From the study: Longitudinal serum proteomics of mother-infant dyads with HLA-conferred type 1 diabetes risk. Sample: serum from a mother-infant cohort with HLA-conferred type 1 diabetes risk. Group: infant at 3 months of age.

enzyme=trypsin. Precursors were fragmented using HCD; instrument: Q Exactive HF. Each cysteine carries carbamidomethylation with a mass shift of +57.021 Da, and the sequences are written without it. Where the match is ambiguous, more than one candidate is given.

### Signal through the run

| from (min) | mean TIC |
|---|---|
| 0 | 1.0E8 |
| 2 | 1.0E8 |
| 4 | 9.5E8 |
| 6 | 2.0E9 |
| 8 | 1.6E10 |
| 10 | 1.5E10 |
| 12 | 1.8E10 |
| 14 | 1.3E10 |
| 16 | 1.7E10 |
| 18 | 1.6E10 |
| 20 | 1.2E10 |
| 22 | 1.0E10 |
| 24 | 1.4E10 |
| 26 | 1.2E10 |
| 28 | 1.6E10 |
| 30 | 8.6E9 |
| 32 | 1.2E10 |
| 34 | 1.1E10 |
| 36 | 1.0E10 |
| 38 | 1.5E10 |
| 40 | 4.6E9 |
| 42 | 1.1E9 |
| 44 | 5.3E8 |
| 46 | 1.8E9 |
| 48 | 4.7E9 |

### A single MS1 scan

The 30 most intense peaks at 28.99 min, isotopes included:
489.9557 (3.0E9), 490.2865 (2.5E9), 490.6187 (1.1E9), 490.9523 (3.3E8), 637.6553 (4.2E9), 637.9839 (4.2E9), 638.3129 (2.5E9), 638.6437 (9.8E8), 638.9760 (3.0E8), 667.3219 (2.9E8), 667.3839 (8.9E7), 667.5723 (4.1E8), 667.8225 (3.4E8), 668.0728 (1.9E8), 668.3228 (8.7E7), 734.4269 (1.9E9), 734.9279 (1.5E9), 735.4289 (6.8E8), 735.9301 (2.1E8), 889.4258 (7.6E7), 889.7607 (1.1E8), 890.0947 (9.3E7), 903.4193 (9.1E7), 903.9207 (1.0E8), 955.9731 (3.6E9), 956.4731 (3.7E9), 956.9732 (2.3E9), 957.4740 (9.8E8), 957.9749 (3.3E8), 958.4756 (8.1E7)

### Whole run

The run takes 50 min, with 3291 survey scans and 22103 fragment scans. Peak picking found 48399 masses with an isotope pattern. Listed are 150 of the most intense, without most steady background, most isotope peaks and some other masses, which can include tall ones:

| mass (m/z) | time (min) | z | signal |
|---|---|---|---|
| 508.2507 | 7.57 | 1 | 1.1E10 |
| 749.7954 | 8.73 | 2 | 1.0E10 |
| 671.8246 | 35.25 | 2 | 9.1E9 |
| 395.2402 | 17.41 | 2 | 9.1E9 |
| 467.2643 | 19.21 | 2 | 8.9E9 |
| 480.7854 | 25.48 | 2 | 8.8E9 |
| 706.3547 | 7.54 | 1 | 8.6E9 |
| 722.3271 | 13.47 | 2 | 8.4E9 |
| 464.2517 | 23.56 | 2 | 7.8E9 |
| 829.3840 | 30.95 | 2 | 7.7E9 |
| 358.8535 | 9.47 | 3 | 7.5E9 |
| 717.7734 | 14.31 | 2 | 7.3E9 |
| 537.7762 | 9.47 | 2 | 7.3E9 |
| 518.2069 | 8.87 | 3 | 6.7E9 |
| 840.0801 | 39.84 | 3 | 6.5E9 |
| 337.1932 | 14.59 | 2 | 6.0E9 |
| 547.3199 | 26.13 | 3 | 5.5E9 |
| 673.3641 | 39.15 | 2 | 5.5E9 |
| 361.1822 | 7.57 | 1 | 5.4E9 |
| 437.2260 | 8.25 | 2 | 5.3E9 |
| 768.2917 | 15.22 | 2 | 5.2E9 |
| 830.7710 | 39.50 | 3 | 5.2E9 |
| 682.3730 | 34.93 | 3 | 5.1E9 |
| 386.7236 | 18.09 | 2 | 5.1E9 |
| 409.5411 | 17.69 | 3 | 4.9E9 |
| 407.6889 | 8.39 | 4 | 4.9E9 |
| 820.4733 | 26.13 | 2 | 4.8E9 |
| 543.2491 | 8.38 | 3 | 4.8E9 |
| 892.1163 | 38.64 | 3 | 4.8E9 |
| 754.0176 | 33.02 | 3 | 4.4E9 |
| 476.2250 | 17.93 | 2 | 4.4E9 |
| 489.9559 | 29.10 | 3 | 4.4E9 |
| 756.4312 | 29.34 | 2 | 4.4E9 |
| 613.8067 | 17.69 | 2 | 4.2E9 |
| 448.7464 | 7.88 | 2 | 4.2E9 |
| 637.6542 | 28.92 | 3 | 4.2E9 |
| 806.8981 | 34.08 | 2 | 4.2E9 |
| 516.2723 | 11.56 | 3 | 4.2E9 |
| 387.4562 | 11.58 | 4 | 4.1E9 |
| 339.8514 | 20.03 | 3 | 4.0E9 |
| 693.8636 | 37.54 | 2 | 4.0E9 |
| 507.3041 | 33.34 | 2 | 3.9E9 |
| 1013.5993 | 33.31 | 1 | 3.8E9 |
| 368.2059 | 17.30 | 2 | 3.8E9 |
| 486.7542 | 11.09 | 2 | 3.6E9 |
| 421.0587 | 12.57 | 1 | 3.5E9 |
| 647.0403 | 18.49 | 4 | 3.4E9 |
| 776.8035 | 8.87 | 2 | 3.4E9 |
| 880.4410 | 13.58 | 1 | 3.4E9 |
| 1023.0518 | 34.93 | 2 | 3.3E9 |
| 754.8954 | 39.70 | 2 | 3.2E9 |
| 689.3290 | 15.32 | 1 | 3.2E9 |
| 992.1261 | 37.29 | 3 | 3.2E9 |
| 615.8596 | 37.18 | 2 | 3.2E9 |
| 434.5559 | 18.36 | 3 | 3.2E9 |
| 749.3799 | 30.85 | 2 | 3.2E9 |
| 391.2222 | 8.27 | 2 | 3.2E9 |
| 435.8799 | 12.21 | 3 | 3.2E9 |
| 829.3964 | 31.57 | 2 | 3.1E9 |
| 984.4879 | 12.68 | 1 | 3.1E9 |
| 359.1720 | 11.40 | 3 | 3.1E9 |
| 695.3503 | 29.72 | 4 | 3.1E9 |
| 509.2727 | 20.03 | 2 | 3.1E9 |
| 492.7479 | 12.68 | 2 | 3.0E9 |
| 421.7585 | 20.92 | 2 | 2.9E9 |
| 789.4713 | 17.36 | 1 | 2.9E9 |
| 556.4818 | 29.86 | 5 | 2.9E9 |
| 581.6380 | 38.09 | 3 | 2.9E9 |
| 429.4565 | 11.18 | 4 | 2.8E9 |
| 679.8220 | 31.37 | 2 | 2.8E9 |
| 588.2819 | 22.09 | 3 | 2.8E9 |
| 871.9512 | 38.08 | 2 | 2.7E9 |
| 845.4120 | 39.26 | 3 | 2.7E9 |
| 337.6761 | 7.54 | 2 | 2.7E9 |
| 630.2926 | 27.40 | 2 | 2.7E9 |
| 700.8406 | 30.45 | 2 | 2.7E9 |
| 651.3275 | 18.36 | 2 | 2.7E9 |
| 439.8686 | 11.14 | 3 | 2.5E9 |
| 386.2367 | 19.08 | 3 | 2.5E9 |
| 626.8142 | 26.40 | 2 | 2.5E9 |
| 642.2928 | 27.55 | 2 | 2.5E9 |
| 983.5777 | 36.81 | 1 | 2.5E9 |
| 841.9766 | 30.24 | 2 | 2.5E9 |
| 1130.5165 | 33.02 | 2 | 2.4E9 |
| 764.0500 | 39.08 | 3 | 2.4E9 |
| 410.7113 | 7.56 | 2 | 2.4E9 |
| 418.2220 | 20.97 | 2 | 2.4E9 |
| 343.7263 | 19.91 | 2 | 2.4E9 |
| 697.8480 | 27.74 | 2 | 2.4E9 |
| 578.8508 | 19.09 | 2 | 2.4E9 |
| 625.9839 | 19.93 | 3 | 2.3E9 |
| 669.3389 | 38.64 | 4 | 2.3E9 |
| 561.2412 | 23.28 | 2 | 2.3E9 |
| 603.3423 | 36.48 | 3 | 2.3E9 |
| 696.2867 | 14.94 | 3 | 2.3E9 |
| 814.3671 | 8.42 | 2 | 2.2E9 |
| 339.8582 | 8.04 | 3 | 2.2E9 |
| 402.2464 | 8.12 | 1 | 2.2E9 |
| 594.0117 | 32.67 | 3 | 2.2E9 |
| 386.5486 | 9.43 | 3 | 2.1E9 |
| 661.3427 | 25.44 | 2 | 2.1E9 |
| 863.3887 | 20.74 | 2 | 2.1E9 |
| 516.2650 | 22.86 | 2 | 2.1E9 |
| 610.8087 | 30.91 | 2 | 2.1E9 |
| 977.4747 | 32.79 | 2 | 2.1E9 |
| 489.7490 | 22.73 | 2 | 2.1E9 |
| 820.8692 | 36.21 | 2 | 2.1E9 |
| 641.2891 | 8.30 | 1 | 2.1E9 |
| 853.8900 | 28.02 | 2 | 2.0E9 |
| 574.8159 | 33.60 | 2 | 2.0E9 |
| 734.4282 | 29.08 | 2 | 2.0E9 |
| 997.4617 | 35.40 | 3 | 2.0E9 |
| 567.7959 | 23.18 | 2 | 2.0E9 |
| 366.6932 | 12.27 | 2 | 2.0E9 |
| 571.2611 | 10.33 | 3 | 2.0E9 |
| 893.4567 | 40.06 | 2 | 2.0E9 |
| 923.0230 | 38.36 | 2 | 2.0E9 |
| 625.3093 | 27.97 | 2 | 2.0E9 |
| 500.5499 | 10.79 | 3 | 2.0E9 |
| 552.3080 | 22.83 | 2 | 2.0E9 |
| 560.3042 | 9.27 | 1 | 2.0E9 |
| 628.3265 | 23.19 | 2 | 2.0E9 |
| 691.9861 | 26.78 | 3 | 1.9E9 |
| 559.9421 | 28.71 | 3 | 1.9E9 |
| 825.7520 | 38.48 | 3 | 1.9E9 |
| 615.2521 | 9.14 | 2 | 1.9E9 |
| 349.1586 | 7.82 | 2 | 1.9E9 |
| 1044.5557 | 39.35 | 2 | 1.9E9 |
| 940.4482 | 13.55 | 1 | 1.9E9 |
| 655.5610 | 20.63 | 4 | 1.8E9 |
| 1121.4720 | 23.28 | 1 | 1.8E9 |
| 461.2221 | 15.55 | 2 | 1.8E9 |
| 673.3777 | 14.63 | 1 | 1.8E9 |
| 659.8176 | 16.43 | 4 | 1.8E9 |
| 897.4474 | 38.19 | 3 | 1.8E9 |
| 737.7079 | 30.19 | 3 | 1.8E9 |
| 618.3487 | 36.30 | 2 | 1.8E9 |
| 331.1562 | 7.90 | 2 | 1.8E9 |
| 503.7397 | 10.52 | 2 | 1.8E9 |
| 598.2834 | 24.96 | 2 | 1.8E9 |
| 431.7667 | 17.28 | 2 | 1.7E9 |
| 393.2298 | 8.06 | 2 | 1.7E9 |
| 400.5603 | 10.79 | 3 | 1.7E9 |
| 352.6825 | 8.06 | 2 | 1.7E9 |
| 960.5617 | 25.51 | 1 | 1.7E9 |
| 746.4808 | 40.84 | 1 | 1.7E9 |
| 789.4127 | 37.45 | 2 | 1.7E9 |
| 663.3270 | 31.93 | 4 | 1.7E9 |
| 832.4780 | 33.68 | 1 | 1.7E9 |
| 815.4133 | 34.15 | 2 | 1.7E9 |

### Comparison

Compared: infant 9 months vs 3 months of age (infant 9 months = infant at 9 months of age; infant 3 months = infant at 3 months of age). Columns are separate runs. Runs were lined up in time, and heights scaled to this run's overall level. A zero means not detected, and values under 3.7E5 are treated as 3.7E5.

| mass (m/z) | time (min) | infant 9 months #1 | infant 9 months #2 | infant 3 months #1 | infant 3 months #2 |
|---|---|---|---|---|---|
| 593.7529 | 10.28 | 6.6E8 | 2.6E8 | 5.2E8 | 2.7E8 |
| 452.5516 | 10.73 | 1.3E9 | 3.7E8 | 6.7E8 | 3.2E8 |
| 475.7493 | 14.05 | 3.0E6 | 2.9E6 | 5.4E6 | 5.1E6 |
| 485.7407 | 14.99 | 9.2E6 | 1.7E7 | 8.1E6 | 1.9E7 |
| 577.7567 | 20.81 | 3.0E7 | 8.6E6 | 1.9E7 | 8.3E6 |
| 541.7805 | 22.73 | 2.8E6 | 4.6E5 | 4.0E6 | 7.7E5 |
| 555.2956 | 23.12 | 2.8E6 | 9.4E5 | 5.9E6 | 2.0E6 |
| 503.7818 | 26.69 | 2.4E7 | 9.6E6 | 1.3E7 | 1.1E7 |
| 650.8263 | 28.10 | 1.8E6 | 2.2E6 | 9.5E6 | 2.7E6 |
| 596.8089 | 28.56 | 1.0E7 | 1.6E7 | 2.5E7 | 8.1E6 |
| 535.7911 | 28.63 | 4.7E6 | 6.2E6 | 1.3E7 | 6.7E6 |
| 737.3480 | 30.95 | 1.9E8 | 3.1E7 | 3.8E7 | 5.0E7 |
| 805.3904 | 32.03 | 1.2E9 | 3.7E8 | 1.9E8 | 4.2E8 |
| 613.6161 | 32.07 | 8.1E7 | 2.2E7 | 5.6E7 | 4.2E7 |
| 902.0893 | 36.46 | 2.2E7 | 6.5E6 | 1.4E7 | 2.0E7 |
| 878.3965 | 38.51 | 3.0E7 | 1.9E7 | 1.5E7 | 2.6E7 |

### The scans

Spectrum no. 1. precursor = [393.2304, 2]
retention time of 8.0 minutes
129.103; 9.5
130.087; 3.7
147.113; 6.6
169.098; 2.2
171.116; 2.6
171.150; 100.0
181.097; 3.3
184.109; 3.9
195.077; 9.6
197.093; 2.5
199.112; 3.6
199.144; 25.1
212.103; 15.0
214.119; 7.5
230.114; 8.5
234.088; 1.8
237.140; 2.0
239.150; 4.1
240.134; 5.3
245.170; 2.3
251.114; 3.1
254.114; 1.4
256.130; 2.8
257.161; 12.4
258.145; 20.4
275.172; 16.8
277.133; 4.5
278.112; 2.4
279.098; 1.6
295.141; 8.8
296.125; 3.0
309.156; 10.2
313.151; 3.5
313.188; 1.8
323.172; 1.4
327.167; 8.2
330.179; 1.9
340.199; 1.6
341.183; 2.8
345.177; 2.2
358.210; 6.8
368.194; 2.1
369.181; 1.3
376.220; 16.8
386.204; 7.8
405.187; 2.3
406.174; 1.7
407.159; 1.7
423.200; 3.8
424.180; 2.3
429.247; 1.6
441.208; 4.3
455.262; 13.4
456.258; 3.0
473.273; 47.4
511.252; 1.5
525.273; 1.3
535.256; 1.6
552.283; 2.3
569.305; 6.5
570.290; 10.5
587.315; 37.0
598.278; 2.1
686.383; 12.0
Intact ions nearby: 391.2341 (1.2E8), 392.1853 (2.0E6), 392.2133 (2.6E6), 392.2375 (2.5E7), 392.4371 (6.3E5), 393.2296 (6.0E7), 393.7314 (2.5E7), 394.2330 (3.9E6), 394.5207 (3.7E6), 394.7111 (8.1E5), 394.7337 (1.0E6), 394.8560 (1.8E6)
Sequence: VVNPTQK
Reliability: firm, 99%
Other possibilities: none close
Peak assignments: 171.150 a_2; 473.273 y_4; 587.315 y_5; 199.144 b_2; 258.145 y_2-17; 376.220 y_3; 275.172 y_2; 212.103 int. NP; 455.262 y_4-18; 257.161 y_2-18; 686.383 y_6; 570.290 y_5-17; 309.156 int. PTQ-18; 129.103 y_1-18; 295.141 int. NPT-18; 230.114 int. TQ; 327.167 int. PTQ; 214.119 int. VN; 358.210 y_3-18; 147.113 y_1; 569.305 y_5-18; 441.208 int. NPTQ; 184.109 int. NP-28; 130.087 y_1-17; 313.151 int. NPT; 237.140 y_4^2+; 313.188 b_3

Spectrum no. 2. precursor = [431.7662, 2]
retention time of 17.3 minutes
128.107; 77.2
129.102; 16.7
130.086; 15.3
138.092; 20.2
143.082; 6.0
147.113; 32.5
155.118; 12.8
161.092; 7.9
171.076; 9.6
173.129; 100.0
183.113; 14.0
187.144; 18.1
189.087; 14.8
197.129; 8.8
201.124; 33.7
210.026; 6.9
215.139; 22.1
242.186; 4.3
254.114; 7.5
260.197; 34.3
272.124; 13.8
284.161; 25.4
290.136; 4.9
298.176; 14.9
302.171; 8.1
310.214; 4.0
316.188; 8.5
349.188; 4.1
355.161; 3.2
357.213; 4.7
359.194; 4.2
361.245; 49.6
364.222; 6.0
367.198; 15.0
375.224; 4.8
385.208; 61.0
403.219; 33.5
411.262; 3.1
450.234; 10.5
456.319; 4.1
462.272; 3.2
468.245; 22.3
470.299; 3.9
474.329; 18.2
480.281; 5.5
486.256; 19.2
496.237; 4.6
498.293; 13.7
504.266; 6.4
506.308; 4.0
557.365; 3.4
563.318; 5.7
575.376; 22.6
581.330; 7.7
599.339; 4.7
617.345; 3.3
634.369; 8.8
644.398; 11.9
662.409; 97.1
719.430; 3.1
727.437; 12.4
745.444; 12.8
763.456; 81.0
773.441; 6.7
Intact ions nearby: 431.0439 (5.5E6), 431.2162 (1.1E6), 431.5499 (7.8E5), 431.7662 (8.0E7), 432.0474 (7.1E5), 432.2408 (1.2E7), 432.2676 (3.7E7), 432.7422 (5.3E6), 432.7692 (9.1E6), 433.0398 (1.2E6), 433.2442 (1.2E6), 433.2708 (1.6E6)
Sequence: VTSTLTIK
Reliability: firm, 99%
Other possibilities: none close
Peak assignments: 173.129 a_2; 662.409 y_6; 763.456 y_7; 361.245 y_3; 260.197 y_2; 201.124 b_2; 403.219 int. TSTL; 147.113 y_1; 284.161 int. STL-18; 575.376 y_5; 215.139 int. TL; 474.329 y_4; 187.144 int. TL-28; 129.102 y_1-18; 130.086 y_1-17; 298.176 int. TLT-18; 189.087 int. TS; 183.113 b_2-18; 272.124 int. TST-18; 745.444 y_7-18; 644.398 y_6-18; 171.076 int. TS-18; 197.129 int. TL-18; 316.188 int. TLT; 302.171 int. STL; 161.092 int. TS-28; 290.136 int. TST; 242.186 y_2-18; 456.319 y_4-18; 557.365 y_5-18

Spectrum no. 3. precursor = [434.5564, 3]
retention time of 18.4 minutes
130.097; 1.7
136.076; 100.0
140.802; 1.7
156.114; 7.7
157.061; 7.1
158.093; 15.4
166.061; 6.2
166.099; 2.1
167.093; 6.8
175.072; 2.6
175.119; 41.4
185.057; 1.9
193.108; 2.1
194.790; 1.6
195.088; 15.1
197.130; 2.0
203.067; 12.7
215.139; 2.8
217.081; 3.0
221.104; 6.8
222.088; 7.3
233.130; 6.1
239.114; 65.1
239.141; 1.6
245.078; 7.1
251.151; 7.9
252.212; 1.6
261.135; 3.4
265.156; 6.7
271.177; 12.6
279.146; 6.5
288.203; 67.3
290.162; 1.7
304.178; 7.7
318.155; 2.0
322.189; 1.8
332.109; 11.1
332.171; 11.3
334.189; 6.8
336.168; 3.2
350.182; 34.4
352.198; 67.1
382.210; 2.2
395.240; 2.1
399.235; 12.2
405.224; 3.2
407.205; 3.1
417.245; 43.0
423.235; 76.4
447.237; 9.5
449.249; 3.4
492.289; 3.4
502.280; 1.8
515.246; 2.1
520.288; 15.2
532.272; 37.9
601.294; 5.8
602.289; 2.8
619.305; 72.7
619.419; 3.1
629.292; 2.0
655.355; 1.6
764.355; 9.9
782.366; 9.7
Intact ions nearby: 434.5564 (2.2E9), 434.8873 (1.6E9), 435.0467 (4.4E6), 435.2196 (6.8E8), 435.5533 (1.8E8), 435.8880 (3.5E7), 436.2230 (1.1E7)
Sequence: THLAPYSDELR
Reliability: firm, 99%
Other possibilities: none close
Peak assignments: 136.076 imm. Y; 423.235 b_4; 619.305 y_5; 288.203 y_2; 352.198 b_3; 239.114 b_2; 417.245 y_3; 175.119 y_1; 532.272 y_4; 158.093 y_1-17; 520.288 b_5; 203.067 int. SD; 271.177 y_2-17; 399.235 y_3-18; 332.109 int. SDE; 764.355 y_6-18; 782.366 y_6; 251.151 int. HL; 245.078 int. DE; 221.104 b_2-18; 334.189 b_3-18; 601.294 y_5-18; 405.224 b_4-18; 217.081 int. DE-28; 175.072 int. SD-28; 395.240 a_4; 515.246 y_4-17; 185.057 int. SD-18; 502.280 b_5-18; 322.189 int. HLA

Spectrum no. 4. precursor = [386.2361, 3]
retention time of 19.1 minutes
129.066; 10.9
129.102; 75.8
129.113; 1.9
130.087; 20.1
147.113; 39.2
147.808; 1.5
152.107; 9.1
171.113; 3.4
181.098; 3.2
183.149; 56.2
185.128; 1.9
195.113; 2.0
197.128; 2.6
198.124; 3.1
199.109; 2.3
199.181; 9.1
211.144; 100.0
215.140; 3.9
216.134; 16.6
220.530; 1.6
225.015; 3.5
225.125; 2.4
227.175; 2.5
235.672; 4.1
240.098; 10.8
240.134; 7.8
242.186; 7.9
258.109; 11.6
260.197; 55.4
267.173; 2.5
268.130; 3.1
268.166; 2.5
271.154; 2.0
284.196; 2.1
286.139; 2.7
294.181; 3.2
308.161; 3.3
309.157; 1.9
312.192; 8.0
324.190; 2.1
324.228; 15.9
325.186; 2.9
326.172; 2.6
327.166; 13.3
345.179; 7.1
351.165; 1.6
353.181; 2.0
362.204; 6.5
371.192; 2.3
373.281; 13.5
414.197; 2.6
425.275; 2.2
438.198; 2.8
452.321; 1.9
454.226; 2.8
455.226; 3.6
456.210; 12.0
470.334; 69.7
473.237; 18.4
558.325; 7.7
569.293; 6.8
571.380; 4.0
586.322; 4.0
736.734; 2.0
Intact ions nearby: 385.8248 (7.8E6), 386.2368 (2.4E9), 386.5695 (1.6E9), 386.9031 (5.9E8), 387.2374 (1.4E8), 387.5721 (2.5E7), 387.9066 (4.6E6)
Sequence: SKEQLTPLIK
Reliability: firm, 99%
Other possibilities: none close
Peak assignments: 211.144 int. PL; 129.102 y_1-18; 470.334 y_4; 183.149 int. PL-28; 260.197 y_2; 147.113 y_1; 130.087 y_1-17; 473.237 b_4; 216.134 b_2; 324.228 int. PLI; 373.281 y_3; 327.166 b_3-18; 456.210 b_4-17; 258.109 int. EQ; 240.098 int. EQ-18; 199.181 int. LI-28; 312.192 int. LTP; 242.186 y_2-18; 558.325 a_5; 345.179 b_3; 569.293 b_5-17; 235.672 y_4^2+; 571.380 y_5; 586.322 b_5; 215.140 int. LT; 455.226 b_4-18; 294.181 int. LTP-18; 198.124 b_2-18; 197.128 int. LT-18; 227.175 int. LI; 199.109 b_2-17; 371.192 int. EQL; 425.275 int. LTPL; 353.181 int. EQL-18; 452.321 y_4-18

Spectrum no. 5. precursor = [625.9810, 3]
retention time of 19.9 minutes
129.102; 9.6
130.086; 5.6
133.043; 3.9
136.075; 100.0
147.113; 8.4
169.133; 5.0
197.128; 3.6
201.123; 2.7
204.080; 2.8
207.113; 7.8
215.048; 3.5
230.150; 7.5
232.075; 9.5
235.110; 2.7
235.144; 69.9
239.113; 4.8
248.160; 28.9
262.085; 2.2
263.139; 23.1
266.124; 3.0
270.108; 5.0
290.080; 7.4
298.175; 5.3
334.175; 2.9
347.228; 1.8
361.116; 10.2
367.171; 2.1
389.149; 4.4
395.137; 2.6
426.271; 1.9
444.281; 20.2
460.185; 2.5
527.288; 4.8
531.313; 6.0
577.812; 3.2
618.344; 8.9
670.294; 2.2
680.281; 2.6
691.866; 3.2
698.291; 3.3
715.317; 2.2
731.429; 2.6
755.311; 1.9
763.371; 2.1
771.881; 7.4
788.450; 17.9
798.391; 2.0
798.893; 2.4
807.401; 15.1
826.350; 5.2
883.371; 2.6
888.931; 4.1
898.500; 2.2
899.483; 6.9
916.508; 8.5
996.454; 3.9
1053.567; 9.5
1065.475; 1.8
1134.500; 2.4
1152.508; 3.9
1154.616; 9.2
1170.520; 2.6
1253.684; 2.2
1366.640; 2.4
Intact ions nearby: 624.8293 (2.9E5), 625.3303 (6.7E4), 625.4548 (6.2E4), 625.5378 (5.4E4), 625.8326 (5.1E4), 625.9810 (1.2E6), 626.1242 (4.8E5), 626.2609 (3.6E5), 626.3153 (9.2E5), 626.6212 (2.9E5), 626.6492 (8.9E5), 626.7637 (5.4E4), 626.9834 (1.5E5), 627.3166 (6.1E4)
Sequence: VYACEVTHQGLSSPVTK
Reliability: firm, 99%
Other possibilities: none close
Peak assignments: 136.075 imm. Y; 235.144 a_2; 248.160 y_2; 263.139 b_2; 444.281 y_4; 788.450 y_8; 807.401 y_15^2+; 361.116 int. ACE; 129.102 y_1-18; 1053.567 y_10; 232.075 int. AC; 1154.616 y_11; 618.344 y_6; 916.508 y_9; 147.113 y_1; 230.150 y_2-18; 290.080 int. CE; 771.881 y_14^2+; 899.483 y_9-17; 531.313 y_5; 130.086 y_1-17; 298.175 int. PVT; 169.133 int. PV-28; 527.288 y_10^2+; 239.113 int. TH; 389.149 int. CEV; 888.931 y_16^2+; 133.043 imm. C(cam); 197.128 int. PV; 577.812 y_11^2+; 691.866 y_13^2+; 266.124 int. HQ; 334.175 b_3; 204.080 int. AC-28; 201.123 int. VT; 731.429 y_7; 395.137 int. YAC; 460.185 int. ACEV; 798.893 y_15-17^2+; 1253.684 y_12; 898.500 y_9-18; 262.085 int. CE-28; 763.371 y_14-17^2+; 367.171 int. THQ; 798.391 y_15-18^2+; 426.271 y_4-18; 347.228 y_3

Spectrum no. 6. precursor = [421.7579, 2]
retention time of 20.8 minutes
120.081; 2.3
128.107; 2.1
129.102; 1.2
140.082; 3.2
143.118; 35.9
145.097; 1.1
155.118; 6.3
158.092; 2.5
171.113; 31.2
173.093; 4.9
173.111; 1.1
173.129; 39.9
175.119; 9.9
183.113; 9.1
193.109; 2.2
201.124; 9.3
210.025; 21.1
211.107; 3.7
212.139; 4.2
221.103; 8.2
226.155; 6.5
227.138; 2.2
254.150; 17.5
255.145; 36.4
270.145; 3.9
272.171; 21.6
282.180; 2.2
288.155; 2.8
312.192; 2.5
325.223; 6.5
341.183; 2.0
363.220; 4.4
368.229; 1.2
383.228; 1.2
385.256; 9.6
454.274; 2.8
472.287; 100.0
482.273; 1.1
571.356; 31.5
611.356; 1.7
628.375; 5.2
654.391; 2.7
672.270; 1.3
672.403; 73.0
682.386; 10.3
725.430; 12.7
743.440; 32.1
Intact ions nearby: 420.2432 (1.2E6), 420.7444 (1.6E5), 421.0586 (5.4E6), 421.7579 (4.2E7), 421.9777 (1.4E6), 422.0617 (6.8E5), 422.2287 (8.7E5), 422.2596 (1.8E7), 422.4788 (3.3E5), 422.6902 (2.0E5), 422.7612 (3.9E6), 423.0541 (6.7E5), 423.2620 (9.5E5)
Sequence: VATVSLPR
Reliability: firm, 99%
Other possibilities: none close
Peak assignments: 472.287 y_4; 672.403 y_6; 173.129 int. TV-28; 255.145 y_2-17; 143.118 a_2; 743.440 y_7; 171.113 b_2; 272.171 y_2; 254.150 b_3-18; 725.430 y_7-18; 175.119 y_1; 385.256 y_3; 201.124 int. TV; 183.113 int. TV-18; 173.093 int. AT; 363.220 y_7-18^2+; 270.145 int. TVS-18; 288.155 int. TVS; 454.274 y_4-18; 654.391 y_6-18; 158.092 y_1-17; 368.229 y_3-17; 145.097 int. AT-28

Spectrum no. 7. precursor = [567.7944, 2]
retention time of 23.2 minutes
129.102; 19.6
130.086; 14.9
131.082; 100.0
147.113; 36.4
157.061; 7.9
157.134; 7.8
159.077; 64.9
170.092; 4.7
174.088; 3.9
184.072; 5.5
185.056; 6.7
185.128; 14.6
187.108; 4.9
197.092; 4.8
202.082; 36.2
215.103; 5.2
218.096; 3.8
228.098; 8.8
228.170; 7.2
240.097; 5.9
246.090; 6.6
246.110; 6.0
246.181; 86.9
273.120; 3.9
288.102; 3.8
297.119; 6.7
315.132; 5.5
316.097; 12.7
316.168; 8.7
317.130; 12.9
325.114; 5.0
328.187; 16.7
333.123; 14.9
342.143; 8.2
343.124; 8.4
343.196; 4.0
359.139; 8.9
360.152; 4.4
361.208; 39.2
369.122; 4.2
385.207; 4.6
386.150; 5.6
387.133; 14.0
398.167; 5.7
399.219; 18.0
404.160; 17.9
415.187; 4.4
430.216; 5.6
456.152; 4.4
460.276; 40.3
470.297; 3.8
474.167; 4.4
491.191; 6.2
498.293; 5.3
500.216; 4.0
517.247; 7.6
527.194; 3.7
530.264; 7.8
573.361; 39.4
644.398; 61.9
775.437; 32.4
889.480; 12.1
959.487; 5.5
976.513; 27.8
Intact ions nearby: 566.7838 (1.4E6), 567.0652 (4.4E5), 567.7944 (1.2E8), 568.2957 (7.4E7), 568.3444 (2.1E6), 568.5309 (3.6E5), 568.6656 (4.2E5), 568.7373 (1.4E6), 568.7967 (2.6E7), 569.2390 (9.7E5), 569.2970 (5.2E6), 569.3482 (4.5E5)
Sequence: SASNMAIVDVK
Reliability: firm, 99%
Other possibilities: none close
Peak assignments: 131.082 a_2; 246.181 y_2; 159.077 b_2; 644.398 y_6; 460.276 y_4; 573.361 y_5; 361.208 y_3; 147.113 y_1; 202.082 int. SN; 775.437 y_7; 976.513 y_9; 129.102 y_1-18; 404.160 int. ASNM; 328.187 int. IVD; 130.086 y_1-17; 333.123 int. SNM; 185.128 int. AI; 317.130 int. NMA; 889.480 y_8; 228.098 b_3-18; 316.168 int. MAI; 343.124 b_4-17; 342.143 b_4-18; 157.134 int. AI-28; 228.170 y_2-18; 246.090 int. NM; 491.191 b_5; 246.110 b_3; 959.487 y_9-17; 184.072 int. SN-18; 215.103 int. VD; 187.108 int. VD-28; 360.152 b_4; 474.167 b_5-17; 343.196 y_3-18; 273.120 int. ASN; 174.088 int. SN-28; 218.096 int. NM-28

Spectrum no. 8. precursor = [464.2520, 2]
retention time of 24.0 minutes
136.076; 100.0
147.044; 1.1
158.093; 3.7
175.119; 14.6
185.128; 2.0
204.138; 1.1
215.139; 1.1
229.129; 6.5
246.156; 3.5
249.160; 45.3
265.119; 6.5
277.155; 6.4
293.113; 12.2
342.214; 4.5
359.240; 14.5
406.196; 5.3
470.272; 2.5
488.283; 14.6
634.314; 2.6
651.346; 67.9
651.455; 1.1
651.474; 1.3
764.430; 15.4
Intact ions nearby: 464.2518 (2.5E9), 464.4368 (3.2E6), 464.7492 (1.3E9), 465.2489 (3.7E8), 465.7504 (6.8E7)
Sequence: YLYEIAR
Reliability: firm, 99%
Other possibilities: none close
Peak assignments: 136.076 imm. Y; 651.346 y_5; 249.160 a_2; 764.430 y_6; 175.119 y_1; 488.283 y_4; 359.240 y_3; 293.113 int. YE; 265.119 int. YE-28; 229.129 y_2-17; 277.155 b_2; 406.196 int. LYE; 342.214 y_3-17; 158.093 y_1-17; 246.156 y_2; 634.314 y_5-17; 470.272 y_4-18; 185.128 int. IA

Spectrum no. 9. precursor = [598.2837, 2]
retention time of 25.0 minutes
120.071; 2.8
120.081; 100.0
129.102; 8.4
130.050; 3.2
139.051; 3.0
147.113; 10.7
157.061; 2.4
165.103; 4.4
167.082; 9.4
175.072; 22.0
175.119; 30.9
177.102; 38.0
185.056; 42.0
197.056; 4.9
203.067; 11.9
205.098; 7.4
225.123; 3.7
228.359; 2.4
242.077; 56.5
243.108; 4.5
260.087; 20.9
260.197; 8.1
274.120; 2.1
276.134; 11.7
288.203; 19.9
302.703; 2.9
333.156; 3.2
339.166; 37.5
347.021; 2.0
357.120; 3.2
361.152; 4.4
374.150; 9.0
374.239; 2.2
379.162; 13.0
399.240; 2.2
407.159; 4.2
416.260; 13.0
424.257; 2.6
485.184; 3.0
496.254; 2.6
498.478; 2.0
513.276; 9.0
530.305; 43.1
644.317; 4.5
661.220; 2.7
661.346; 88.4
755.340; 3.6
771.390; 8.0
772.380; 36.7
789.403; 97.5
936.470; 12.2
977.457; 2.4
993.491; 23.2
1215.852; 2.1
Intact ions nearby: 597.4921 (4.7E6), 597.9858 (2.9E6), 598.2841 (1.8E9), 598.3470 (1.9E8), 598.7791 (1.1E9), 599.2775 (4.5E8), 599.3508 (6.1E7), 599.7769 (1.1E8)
Sequence: DSGFQMNQLR
Reliability: good, 90%
Other possibilities: none close
Peak assignments: 120.081 imm. F; 789.403 y_6; 661.346 y_5; 242.077 b_3-18; 530.305 y_4; 185.056 b_2-18; 177.102 int. GF-28; 772.380 y_6-17; 175.119 y_1; 993.491 y_8; 175.072 a_2; 260.087 b_3; 288.203 y_2; 416.260 y_3; 379.162 a_4; 936.470 y_7; 203.067 b_2; 276.134 int. FQ; 374.150 int. QMN; 513.276 y_4-17; 205.098 int. GF; 243.108 int. NQ; 644.317 y_5-17; 407.159 b_4; 333.156 int. GFQ; 399.240 y_3-17

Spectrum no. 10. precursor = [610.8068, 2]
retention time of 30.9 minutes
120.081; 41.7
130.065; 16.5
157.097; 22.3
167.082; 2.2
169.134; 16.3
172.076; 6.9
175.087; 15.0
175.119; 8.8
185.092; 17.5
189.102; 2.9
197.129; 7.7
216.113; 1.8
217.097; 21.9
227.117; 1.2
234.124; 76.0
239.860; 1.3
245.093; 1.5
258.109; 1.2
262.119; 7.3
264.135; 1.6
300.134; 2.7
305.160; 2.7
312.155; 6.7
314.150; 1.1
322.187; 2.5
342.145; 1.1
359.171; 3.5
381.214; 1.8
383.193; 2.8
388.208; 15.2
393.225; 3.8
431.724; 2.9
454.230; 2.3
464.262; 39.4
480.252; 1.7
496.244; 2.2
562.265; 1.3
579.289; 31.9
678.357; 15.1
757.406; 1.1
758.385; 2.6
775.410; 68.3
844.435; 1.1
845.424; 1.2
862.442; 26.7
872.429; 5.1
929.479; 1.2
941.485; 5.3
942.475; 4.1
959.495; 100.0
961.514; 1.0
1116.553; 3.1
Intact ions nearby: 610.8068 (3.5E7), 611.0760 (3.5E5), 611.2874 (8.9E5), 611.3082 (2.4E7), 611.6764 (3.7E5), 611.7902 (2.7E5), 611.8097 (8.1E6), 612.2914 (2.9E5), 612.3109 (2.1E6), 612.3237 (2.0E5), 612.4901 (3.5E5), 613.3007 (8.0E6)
Sequence: NFPSPVDAAFR
Reliability: firm, 99%
Other possibilities: none close
Peak assignments: 959.495 y_9; 234.124 a_2; 775.410 y_7; 120.081 imm. F; 464.262 y_4; 579.289 y_5; 862.442 y_8; 157.097 int. PS-28; 185.092 int. PS; 169.134 int. PV-28; 388.208 y_7^2+; 678.357 y_6; 175.119 y_1; 197.129 int. PV; 262.119 b_2; 312.155 int. PVD; 941.485 y_9-18; 942.475 y_9-17; 393.225 y_3; 359.171 b_3; 431.724 y_8^2+; 383.193 int. PVDA; 305.160 y_2-17; 758.385 y_7-17; 322.187 y_2; 454.230 int. PVDAA; 167.082 int. PS-18; 496.244 int. PSPVD; 381.214 int. PSPV; 480.252 y_9^2+; 245.093 b_2-17; 562.265 y_5-17; 258.109 int. DAA; 342.145 b_3-17; 844.435 y_8-18; 757.406 y_7-18

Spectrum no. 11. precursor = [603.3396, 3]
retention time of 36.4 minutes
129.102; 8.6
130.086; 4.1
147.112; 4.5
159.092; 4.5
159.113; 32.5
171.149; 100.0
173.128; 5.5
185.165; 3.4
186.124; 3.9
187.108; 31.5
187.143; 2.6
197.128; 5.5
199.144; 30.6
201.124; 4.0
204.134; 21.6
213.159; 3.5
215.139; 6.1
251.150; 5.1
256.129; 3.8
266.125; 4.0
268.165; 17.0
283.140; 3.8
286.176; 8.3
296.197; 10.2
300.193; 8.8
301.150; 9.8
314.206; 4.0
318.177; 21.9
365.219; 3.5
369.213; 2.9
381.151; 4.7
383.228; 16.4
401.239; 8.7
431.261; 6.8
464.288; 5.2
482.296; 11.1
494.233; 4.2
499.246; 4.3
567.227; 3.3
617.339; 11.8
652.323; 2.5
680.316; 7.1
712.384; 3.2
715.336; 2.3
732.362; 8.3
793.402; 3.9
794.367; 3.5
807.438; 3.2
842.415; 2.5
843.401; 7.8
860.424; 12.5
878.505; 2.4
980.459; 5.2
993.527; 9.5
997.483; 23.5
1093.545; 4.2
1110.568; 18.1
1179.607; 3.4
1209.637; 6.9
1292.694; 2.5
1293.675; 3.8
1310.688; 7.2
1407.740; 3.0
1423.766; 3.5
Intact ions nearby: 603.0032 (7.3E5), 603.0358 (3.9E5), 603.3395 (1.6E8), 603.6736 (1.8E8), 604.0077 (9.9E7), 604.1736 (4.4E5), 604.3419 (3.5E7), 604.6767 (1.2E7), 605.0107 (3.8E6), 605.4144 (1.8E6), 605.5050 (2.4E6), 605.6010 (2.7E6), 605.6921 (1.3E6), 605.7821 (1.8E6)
Sequence: VVSVLTVLHQDWLNGK
Reliability: firm, 99%
Other possibilities: none close
Peak assignments: 171.149 a_2; 187.108 y_2-17; 199.144 b_2; 997.483 y_8; 318.177 y_3; 204.134 y_2; 1110.568 y_9; 268.165 b_3-18; 860.424 y_7; 617.339 y_5; 296.197 int. VLT-18; 301.150 y_3-17; 300.193 int. SVL; 401.239 int. SVLT; 129.102 y_1-18; 732.362 y_6; 286.176 b_3; 843.401 y_7-17; 1310.688 y_11; 1209.637 y_10; 431.261 y_4; 215.139 int. LT; 197.128 int. LT-18; 173.128 int. TV-28; 980.459 y_8-17; 251.150 int. LH; 381.151 int. HQD; 147.112 y_1; 159.092 imm. W; 499.246 y_8^2+; 494.233 int. LHQD; 1093.545 y_9-17; 130.086 y_1-17; 201.124 int. TV; 266.125 int. HQ; 314.206 int. VLT; 186.124 y_2-18; 213.159 int. VL; 1423.766 y_12; 185.165 int. VL-28; 567.227 int. HQDW; 712.384 y_12^2+; 187.143 int. LT-28; 842.415 y_7-18; 715.336 y_6-17

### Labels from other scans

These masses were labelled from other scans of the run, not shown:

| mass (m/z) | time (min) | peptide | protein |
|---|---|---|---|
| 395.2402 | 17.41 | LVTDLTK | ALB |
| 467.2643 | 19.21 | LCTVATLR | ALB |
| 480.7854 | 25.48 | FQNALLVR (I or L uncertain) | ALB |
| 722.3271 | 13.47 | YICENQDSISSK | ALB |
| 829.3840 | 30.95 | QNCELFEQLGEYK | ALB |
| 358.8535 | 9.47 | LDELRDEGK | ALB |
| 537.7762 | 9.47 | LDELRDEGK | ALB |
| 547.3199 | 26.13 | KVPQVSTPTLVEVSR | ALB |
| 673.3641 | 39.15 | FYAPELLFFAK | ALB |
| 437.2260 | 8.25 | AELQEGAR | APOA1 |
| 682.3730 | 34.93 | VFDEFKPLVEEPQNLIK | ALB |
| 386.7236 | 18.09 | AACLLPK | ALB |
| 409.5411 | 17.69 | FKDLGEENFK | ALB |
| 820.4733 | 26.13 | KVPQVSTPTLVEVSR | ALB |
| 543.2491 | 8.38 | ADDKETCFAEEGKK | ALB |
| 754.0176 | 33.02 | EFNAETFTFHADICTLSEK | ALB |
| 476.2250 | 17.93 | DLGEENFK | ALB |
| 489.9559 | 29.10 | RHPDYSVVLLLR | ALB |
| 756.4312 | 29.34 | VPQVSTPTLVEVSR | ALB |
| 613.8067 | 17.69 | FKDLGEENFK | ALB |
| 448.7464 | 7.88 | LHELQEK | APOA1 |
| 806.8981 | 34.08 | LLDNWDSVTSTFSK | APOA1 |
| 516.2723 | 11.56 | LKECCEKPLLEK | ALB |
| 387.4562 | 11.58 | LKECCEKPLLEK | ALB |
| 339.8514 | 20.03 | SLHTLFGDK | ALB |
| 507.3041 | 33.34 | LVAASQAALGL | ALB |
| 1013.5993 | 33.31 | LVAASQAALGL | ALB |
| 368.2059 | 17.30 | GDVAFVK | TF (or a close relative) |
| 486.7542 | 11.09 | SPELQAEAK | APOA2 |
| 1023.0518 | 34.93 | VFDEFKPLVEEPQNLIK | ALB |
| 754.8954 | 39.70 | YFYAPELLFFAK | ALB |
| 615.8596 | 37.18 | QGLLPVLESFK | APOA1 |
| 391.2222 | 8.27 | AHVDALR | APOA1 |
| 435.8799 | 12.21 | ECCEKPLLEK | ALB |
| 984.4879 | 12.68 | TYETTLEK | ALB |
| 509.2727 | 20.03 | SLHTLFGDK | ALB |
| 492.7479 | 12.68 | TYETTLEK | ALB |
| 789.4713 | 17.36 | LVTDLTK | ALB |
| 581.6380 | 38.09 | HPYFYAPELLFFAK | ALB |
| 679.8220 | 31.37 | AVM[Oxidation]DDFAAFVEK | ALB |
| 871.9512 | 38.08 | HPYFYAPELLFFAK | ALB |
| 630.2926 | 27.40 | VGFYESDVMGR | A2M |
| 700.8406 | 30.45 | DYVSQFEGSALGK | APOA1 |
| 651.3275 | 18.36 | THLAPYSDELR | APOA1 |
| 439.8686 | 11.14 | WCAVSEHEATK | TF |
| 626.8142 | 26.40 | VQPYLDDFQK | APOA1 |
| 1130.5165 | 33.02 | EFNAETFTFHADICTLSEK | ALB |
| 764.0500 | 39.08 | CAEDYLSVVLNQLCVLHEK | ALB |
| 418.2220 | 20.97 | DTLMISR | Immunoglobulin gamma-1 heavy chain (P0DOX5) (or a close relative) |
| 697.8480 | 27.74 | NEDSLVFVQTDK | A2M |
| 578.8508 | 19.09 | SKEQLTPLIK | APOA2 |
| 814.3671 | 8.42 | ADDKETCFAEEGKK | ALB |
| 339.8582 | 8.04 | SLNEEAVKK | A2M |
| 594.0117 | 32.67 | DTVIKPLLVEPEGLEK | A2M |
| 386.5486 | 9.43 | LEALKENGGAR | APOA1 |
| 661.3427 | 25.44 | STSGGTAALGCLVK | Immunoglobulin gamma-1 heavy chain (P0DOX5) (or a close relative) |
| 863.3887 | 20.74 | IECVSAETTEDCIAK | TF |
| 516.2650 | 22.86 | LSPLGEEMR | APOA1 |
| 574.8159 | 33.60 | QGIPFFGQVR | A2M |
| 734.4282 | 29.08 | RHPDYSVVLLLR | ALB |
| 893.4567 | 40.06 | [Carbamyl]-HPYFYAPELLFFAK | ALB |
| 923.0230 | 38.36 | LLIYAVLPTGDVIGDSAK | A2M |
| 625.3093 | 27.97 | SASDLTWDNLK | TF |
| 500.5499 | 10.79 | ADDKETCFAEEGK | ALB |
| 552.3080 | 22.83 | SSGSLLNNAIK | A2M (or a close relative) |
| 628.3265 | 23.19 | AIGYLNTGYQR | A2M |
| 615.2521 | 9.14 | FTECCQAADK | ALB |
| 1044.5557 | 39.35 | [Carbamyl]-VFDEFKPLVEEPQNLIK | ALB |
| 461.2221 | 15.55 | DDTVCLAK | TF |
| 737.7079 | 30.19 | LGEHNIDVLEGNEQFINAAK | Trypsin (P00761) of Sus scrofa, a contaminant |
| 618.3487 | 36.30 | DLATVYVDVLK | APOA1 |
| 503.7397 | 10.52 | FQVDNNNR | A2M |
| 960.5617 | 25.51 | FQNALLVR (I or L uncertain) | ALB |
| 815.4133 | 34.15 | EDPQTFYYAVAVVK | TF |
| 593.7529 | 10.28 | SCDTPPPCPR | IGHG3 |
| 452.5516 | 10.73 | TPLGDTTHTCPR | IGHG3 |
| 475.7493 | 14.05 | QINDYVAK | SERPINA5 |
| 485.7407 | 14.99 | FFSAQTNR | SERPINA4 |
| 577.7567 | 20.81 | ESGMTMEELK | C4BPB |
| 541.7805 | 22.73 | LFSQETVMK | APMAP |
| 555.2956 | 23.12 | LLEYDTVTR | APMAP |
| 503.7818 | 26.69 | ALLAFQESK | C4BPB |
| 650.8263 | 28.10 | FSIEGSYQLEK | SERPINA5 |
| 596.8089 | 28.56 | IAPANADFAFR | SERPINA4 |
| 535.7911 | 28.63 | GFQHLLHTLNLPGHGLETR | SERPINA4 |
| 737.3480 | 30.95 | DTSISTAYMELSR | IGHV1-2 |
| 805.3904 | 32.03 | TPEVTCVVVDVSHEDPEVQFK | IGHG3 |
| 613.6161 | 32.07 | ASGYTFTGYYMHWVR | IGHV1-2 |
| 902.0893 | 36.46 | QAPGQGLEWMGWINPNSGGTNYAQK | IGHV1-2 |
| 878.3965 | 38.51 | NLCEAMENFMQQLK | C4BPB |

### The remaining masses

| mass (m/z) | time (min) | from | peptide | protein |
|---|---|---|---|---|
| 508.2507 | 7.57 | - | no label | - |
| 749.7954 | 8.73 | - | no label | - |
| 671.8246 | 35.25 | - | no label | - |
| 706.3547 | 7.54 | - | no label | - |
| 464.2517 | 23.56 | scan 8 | YLYEIAR | ALB |
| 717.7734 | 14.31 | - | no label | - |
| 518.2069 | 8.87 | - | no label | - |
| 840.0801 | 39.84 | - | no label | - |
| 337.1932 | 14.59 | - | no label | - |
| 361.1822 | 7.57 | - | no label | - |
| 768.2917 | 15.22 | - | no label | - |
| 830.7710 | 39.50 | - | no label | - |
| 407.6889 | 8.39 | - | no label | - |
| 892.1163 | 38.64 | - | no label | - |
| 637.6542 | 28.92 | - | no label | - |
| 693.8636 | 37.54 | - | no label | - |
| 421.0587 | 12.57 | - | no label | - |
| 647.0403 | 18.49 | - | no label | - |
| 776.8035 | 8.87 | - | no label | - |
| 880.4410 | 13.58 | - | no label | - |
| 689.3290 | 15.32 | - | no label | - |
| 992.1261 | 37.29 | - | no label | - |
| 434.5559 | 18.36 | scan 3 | THLAPYSDELR | APOA1 |
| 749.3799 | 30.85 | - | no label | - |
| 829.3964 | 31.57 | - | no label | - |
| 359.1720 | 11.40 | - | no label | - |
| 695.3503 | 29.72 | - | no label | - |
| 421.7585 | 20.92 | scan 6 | VATVSLPR | Trypsin (P00761) of Sus scrofa, a contaminant |
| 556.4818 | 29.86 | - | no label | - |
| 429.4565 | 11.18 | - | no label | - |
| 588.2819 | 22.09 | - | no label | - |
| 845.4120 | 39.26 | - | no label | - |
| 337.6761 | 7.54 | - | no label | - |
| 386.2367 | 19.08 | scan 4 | SKEQLTPLIK | APOA2 |
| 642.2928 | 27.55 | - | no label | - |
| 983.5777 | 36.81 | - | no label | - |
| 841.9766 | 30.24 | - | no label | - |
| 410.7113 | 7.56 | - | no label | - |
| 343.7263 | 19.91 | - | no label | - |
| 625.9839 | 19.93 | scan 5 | VYACEVTHQGLSSPVTK | Immunoglobulin kappa light chain (P0DOX7) (or a close relative) |
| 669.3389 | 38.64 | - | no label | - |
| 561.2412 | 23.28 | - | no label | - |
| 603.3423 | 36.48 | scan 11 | VVSVLTVLHQDWLNGK | Immunoglobulin gamma-1 heavy chain (P0DOX5) (or a close relative) |
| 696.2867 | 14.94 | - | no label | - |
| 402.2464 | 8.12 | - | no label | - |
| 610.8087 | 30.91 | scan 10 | NFPSPVDAAFR | HPX |
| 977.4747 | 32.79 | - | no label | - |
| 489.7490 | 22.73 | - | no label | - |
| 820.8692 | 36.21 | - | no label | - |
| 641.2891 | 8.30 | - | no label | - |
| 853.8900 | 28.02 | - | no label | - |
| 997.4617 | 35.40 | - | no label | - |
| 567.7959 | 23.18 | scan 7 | SASNMAIVDVK | A2M |
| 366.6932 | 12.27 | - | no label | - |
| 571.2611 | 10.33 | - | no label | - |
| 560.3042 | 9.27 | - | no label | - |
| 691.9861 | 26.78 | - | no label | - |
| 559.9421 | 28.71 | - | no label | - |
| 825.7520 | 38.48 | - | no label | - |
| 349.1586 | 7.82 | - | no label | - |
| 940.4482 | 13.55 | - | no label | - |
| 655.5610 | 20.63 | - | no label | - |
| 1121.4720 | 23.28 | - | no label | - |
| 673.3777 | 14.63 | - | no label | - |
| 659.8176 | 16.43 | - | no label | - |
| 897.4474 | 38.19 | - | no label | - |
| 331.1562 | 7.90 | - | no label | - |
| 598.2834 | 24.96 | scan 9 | DSGFQMNQLR | TF |
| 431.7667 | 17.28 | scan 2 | VTSTLTIK | IGHM (or a close relative) |
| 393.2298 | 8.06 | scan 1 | VVNPTQK | SERPINA1 (or a close relative) |
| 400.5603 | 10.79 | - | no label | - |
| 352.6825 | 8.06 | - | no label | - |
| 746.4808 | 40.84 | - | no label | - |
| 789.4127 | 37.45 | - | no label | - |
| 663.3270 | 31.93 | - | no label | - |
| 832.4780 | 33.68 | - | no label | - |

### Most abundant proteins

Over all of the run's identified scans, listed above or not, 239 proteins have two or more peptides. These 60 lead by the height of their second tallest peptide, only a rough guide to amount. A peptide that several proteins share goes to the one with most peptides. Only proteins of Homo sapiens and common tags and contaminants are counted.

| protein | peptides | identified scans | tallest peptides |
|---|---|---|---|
| Albumin (ALB, P02768) | 237 | 1638 | 9.1E9 8.9E9 8.8E9 |
| Apolipoprotein A-I (APOA1, P02647) | 52 | 178 | 5.3E9 4.2E9 4.2E9 |
| Serotransferrin (TF, P02787) | 91 | 271 | 3.8E9 2.9E9 2.5E9 |
| Apolipoprotein A-II (APOA2, P02652) | 22 | 46 | 3.6E9 2.5E9 1.4E9 |
| Alpha-2-macroglobulin (A2M, P01023) | 180 | 553 | 2.7E9 2.4E9 2.3E9 |
| Immunoglobulin gamma-1 heavy chain (P0DOX5) | 41 | 101 | 2.4E9 2.3E9 2.1E9 |
| Trypsin (P00761, Sus scrofa), a common contaminant | 15 | 39 | 2.9E9 1.8E9 1.7E9 |
| Alpha-1-antitrypsin (SERPINA1, P01009) | 52 | 105 | 1.7E9 1.5E9 1.1E9 |
| Immunoglobulin heavy constant mu (IGHM, P01871) | 25 | 58 | 1.7E9 1.5E9 7.8E8 |
| Immunoglobulin kappa light chain (P0DOX7) | 19 | 45 | 2.3E9 1.5E9 8.8E8 |
| Alpha-2-HS-glycoprotein (AHSG, P02765) | 18 | 66 | 1.3E9 1.3E9 1.2E9 |
| Complement C3 (C3, P01024) | 160 | 352 | 1.3E9 9.7E8 6.1E8 |
| Hemopexin (HPX, P02790) | 37 | 84 | 2.1E9 8.1E8 6.5E8 |
| Immunoglobulin heavy constant gamma 3 (IGHG3, P01860) | 15 | 41 | 7.3E8 6.9E8 6.7E8 |
| Immunoglobulin heavy constant gamma 2 (IGHG2, P01859) | 10 | 24 | 1.2E9 6.8E8 7.2E7 |
| Alpha-1-acid glycoprotein 1 (ORM1, P02763) | 14 | 31 | 8.6E8 6.7E8 4.5E8 |
| Immunoglobulin lambda-1 light chain (P0DOX8) (or a close relative) | 12 | 29 | 1.3E9 6.7E8 4.0E8 |
| Vitamin D-binding protein (GC, P02774) | 43 | 77 | 7.5E8 6.3E8 6.1E8 |
| Apolipoprotein A-IV (APOA4, P06727) | 43 | 81 | 7.1E8 6.0E8 4.7E8 |
| Immunoglobulin kappa variable 2D-28 (IGKV2D-28, P01615) | 4 | 5 | 4.3E8 4.0E8 2.3E6 |
| Kininogen-1 (KNG1, P01042) | 37 | 59 | 4.6E8 3.7E8 2.8E8 |
| Hemoglobin subunit beta (HBB, P68871) | 14 | 29 | 6.9E8 3.7E8 3.1E8 |
| Apolipoprotein C-III (APOC3, P02656) | 7 | 14 | 3.4E8 3.3E8 2.7E8 |
| Plasma protease C1 inhibitor (SERPING1, P05155) | 23 | 45 | 3.4E8 3.1E8 2.7E8 |
| Alpha-1B-glycoprotein (A1BG, P04217) | 18 | 39 | 3.3E8 3.0E8 2.7E8 |
| Alpha-1-antichymotrypsin (SERPINA3, P01011) | 32 | 58 | 4.1E8 2.9E8 2.7E8 |
| Beta-2-glycoprotein 1 (APOH, P02749) | 23 | 51 | 3.1E8 2.9E8 1.8E8 |
| Protein AMBP (AMBP, P02760) | 16 | 31 | 5.3E8 2.9E8 1.5E8 |
| Ceruloplasmin (CP, P00450) | 69 | 135 | 3.5E8 2.8E8 2.7E8 |
| Alpha-1-acid glycoprotein 2 (ORM2, P19652) | 7 | 18 | 3.2E8 2.8E8 2.4E8 |
| Immunoglobulin alpha-2 heavy chain (P0DOX2) | 11 | 15 | 6.1E8 2.8E8 2.7E8 |
| Immunoglobulin kappa variable 3-20 (IGKV3-20, P01619) | 8 | 10 | 4.4E8 2.8E8 1.8E8 |
| Immunoglobulin lambda constant 2 (IGLC2, P0DOY2) (or a close relative) | 3 | 8 | 5.3E8 2.7E8 9.1E5 |
| Inter-alpha-trypsin inhibitor heavy chain H2 (ITIH2, P19823) | 41 | 70 | 3.1E8 2.6E8 2.5E8 |
| Complement factor B (CFB, P00751) | 48 | 89 | 2.8E8 2.5E8 2.4E8 |
| Inter-alpha-trypsin inhibitor heavy chain H4 (ITIH4, Q14624) | 46 | 84 | 2.6E8 2.4E8 1.4E8 |
| Angiotensinogen (AGT, P01019) | 21 | 34 | 3.1E8 2.4E8 2.1E8 |
| Complement factor H (CFH, P08603) | 78 | 138 | 3.3E8 2.3E8 2.0E8 |
| Antithrombin-III (SERPINC1, P01008) | 29 | 57 | 3.0E8 2.3E8 1.7E8 |
| Hemoglobin subunit alpha (HBA1, P69905) | 8 | 15 | 3.7E8 2.1E8 4.8E7 |
| Prothrombin (F2, P00734) | 36 | 62 | 2.4E8 2.0E8 1.3E8 |
| Inter-alpha-trypsin inhibitor heavy chain H1 (ITIH1, P19827) | 31 | 58 | 2.5E8 2.0E8 1.4E8 |
| Clusterin (CLU, P10909) | 22 | 36 | 2.0E8 1.9E8 1.5E8 |
| Apolipoprotein B-100 (APOB, P04114) | 159 | 251 | 2.4E8 1.8E8 1.7E8 |
| Fibronectin (FN1, P02751) | 82 | 129 | 2.0E8 1.8E8 1.5E8 |
| Immunoglobulin kappa variable 4-1 (IGKV4-1, P06312) | 4 | 9 | 1.8E8 1.7E8 7.0E7 |
| Complement C4-B (C4B, P0C0L5) | 80 | 121 | 2.1E8 1.6E8 1.5E8 |
| C4b-binding protein alpha chain (C4BPA, P04003) | 32 | 62 | 1.6E8 1.6E8 1.1E8 |
| Afamin (AFM, P43652) | 33 | 49 | 1.8E8 1.6E8 1.4E8 |
| Vitronectin (VTN, P04004) | 17 | 33 | 2.9E8 1.6E8 1.6E8 |
| Plasminogen (PLG, P00747) | 59 | 87 | 2.3E8 1.4E8 1.2E8 |
| Gelsolin (GSN, P06396) | 35 | 54 | 1.3E8 1.3E8 9.4E7 |
| Immunoglobulin heavy variable 5-51 (IGHV5-51, A0A0C4DH38) | 8 | 14 | 2.3E8 1.3E8 8.9E7 |
| Immunoglobulin lambda variable 3-9 (IGLV3-9, A0A075B6K5) (or a close relative) | 3 | 6 | 1.8E8 1.3E8 5.4E6 |
| Immunoglobulin heavy constant alpha 1 (IGHA1, P01876) | 7 | 15 | 2.3E8 1.2E8 9.3E7 |
| Apolipoprotein E (APOE, P02649) | 19 | 31 | 1.1E8 1.1E8 9.1E7 |
| Alpha-2-antiplasmin (SERPINF2, P08697) | 19 | 28 | 2.5E8 1.1E8 1.1E8 |
| Apolipoprotein C-I (APOC1, P02654) | 8 | 12 | 3.8E8 1.1E8 7.9E7 |
| Immunoglobulin heavy variable 3-43D (IGHV3-43D, P0DP04) (or a close relative) | 2 | 7 | 2.2E8 1.1E8 |
| Apolipoprotein C-II (APOC2, P02655) | 7 | 12 | 1.1E8 9.7E7 7.6E7 |

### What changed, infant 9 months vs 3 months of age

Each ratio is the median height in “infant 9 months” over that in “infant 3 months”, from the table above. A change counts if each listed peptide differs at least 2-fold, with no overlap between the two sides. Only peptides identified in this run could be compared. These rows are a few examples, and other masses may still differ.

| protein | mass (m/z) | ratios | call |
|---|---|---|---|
| Immunoglobulin heavy constant gamma 3 (IGHG3, P01860) | 452.5516, 593.7529, 805.3904 | 1.7, 1.2, 2.6 | no clear change |
| C4b-binding protein beta chain (C4BPB, P20851) | 577.7567, 878.3965, 503.7818 | 1.4, 1.2, 1.4 | no clear change |
| Immunoglobulin heavy variable 1-2 (IGHV1-2, P23083) | 613.6161, 737.3480, 902.0893 | 1.1, 2.5, 0.84 | no clear change |
| Kallistatin (SERPINA4, P29622) | 596.8089, 535.7911, 485.7407 | 0.79, 0.55, 0.97 | no clear change |
| Adipocyte plasma membrane-associated protein (APMAP, Q9HDC9) | 555.2956, 541.7805 | 0.47, 0.68 | no clear change |
| Plasma serine protease inhibitor (SERPINA5, P05154) | 650.8263, 475.7493 | 0.33, 0.56 | no clear change |

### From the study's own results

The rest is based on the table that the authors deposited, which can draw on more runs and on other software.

== Infant serum proteins at 12 months compared with 3 months of age in humans ==

Serum was collected from the same infants at 3 and 12 months of age. These infants carried genetic susceptibility to type 1 diabetes and were weaned to either extensively hydrolyzed or regular formula. Over this period infants switch from fetal to adult hemoglobin, lose maternally transferred IgG, and build up their own antibody repertoire.

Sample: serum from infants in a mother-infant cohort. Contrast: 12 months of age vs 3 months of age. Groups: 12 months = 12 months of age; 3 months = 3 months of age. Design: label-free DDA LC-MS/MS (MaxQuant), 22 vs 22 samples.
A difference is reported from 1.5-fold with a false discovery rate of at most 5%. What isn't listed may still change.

Of 411 proteins tested, 46 were higher and 40 lower in “12 months” than in “3 months”.

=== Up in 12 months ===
CFHR5: 3.7×, 14/15 agree; IGKV1-8/IGKV1-9: 2.5×, 21/22 agree; IGLV4-69: 2.4×, 21/22 agree; PON3: 2.3×, 17/21 agree; IGLV5-37: 2.3×, 13/15 agree; IGHD: 2.2×, 15/19 agree; IGHV3-20: 2.2×, 10/14 agree; IGHV3-43: 2.1×, 18/19 agree; IGHV1-24: 2.1×, 18/22 agree; IGHV3-49: 2.1×, 20/22 agree; IGHA1: 2×, 21/22 agree; IGHV1-58: 2×, 19/20 agree; APOC4: 1.9×, 13/15 agree; PRG4: 1.9×, 20/22 agree; LPA: 1.9×, 14/20 agree; IGHV3-73/IGHV3-49: 1.9×, 20/22 agree; IGLV9-49: 1.9×, 18/22 agree; FETUB: 1.9×, 20/22 agree; IGHV1-69-2/IGHV1-3: 1.9×, 20/22 agree; IGKV1-5: 1.9×, 19/22 agree; IGHV3-23/IGHV3-74/IGHV3-66: 1.8×, 19/22 agree; CFHR4: 1.8×, 9/10 agree; IGHV2-26: 1.8×, 19/22 agree; IGKV1D-13: 1.7×, 11/15 agree; IGHV5-51: 1.7×, 18/22 agree; IGLV4-60: 1.7×, 14/15 agree; IGKV2D-29/IGKV2D-26/IGKV2-24: 1.7×, 19/22 agree; IGLV3-10: 1.7×, 18/22 agree; IGHV1-3: 1.7×, 13/18 agree; IGKV3D-11: 1.7×, 17/22 agree.
IGKV3D-15: 1.7×, 18/22 agree; PCYOX1: 1.7×, 18/22 agree; IGLV2-18: 1.7×, 16/21 agree; IGHV3-72: 1.6×, 17/22 agree; IGHV3-21/IGHV3-43/IGHV3-20: 1.6×, 18/22 agree; IGHV1-18: 1.6×, 17/22 agree; IGLV3-9: 1.6×, 18/22 agree; IGLV8-61: 1.6×, 14/17 agree; HBB: 1.6×, 16/22 agree; IGLV7-46: 1.6×, 21/22 agree; PROC: 1.6×, 17/22 agree; IGLV5-45: 1.6×, 14/18 agree; IGHV4-61/IGHV4-4/IGHV4-31: 1.5×, 21/22 agree; IGHV3-15: 1.5×, 21/22 agree; HBD/HBB: 1.5×, 16/22 agree; IGLV3-16: 1.5×, 17/22 agree.

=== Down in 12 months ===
HBG1/HBG2: 12×, 22/22 agree; HBG2: 11×, 20/20 agree; IGF2R: 3.9×, 3/3 agree; PI16: 3.4×, 22/22 agree; NID1: 2.9×, 21/22 agree; CTSD: 2.8×, 14/15 agree; APMAP: 2.8×, 21/22 agree; COL1A2: 2.7×, 10/10 agree; ADIPOQ: 2.6×, 22/22 agree; COL1A1: 2.6×, 21/22 agree; GGH: 2.5×, 22/22 agree; POSTN: 2.5×, 20/22 agree; COL6A3: 2.5×, 21/22 agree; HSPG2: 2.5×, 17/22 agree; ITGB1: 2.5×, 20/22 agree; VCAM1: 2.5×, 22/22 agree; ITGA2: 2.2×, 17/17 agree; FCGBP: 2.2×, 21/22 agree.
CD93: 2.1×, 17/20 agree; IGFBP4: 2.1×, 18/18 agree; IGFBP2: 2.1×, 19/22 agree; VASN: 2.1×, 22/22 agree; COL6A1: 1.9×, 18/21 agree; FSTL1: 1.9×, 4/4 agree; CDH5: 1.8×, 22/22 agree; CDH1: 1.7×, 10/12 agree; RNASE1: 1.7×, 11/13 agree; COL11A2: 1.7×, 13/14 agree; ICAM1: 1.6×, 10/14 agree; PIGR: 1.6×, 17/22 agree; VWF: 1.6×, 18/22 agree; LYZ: 1.6×, 18/22 agree; SERPINA11: 1.5×, 15/18 agree; IGHG2: 1.5×, 19/22 agree; SERPINA5: 1.5×, 18/22 agree; MMRN1: 1.5×, 16/22 agree.
CST3: 1.5×, 16/22 agree; TGFBI: 1.5×, 21/22 agree; CFD: 1.5×, 19/22 agree.

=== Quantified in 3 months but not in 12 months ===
HBE1/HBG1/HBG2: 18/22 replicates.

Many immunoglobulin variable regions rise, along with IgA and IgD, reflecting the infant's maturing antibody production. Fetal hemoglobin gamma chains fall about ten-fold while adult beta globin rises, tracking the hemoglobin switch. Collagens, periostin, IGF-binding proteins and adhesion molecules decline, consistent with slowing growth and tissue remodelling.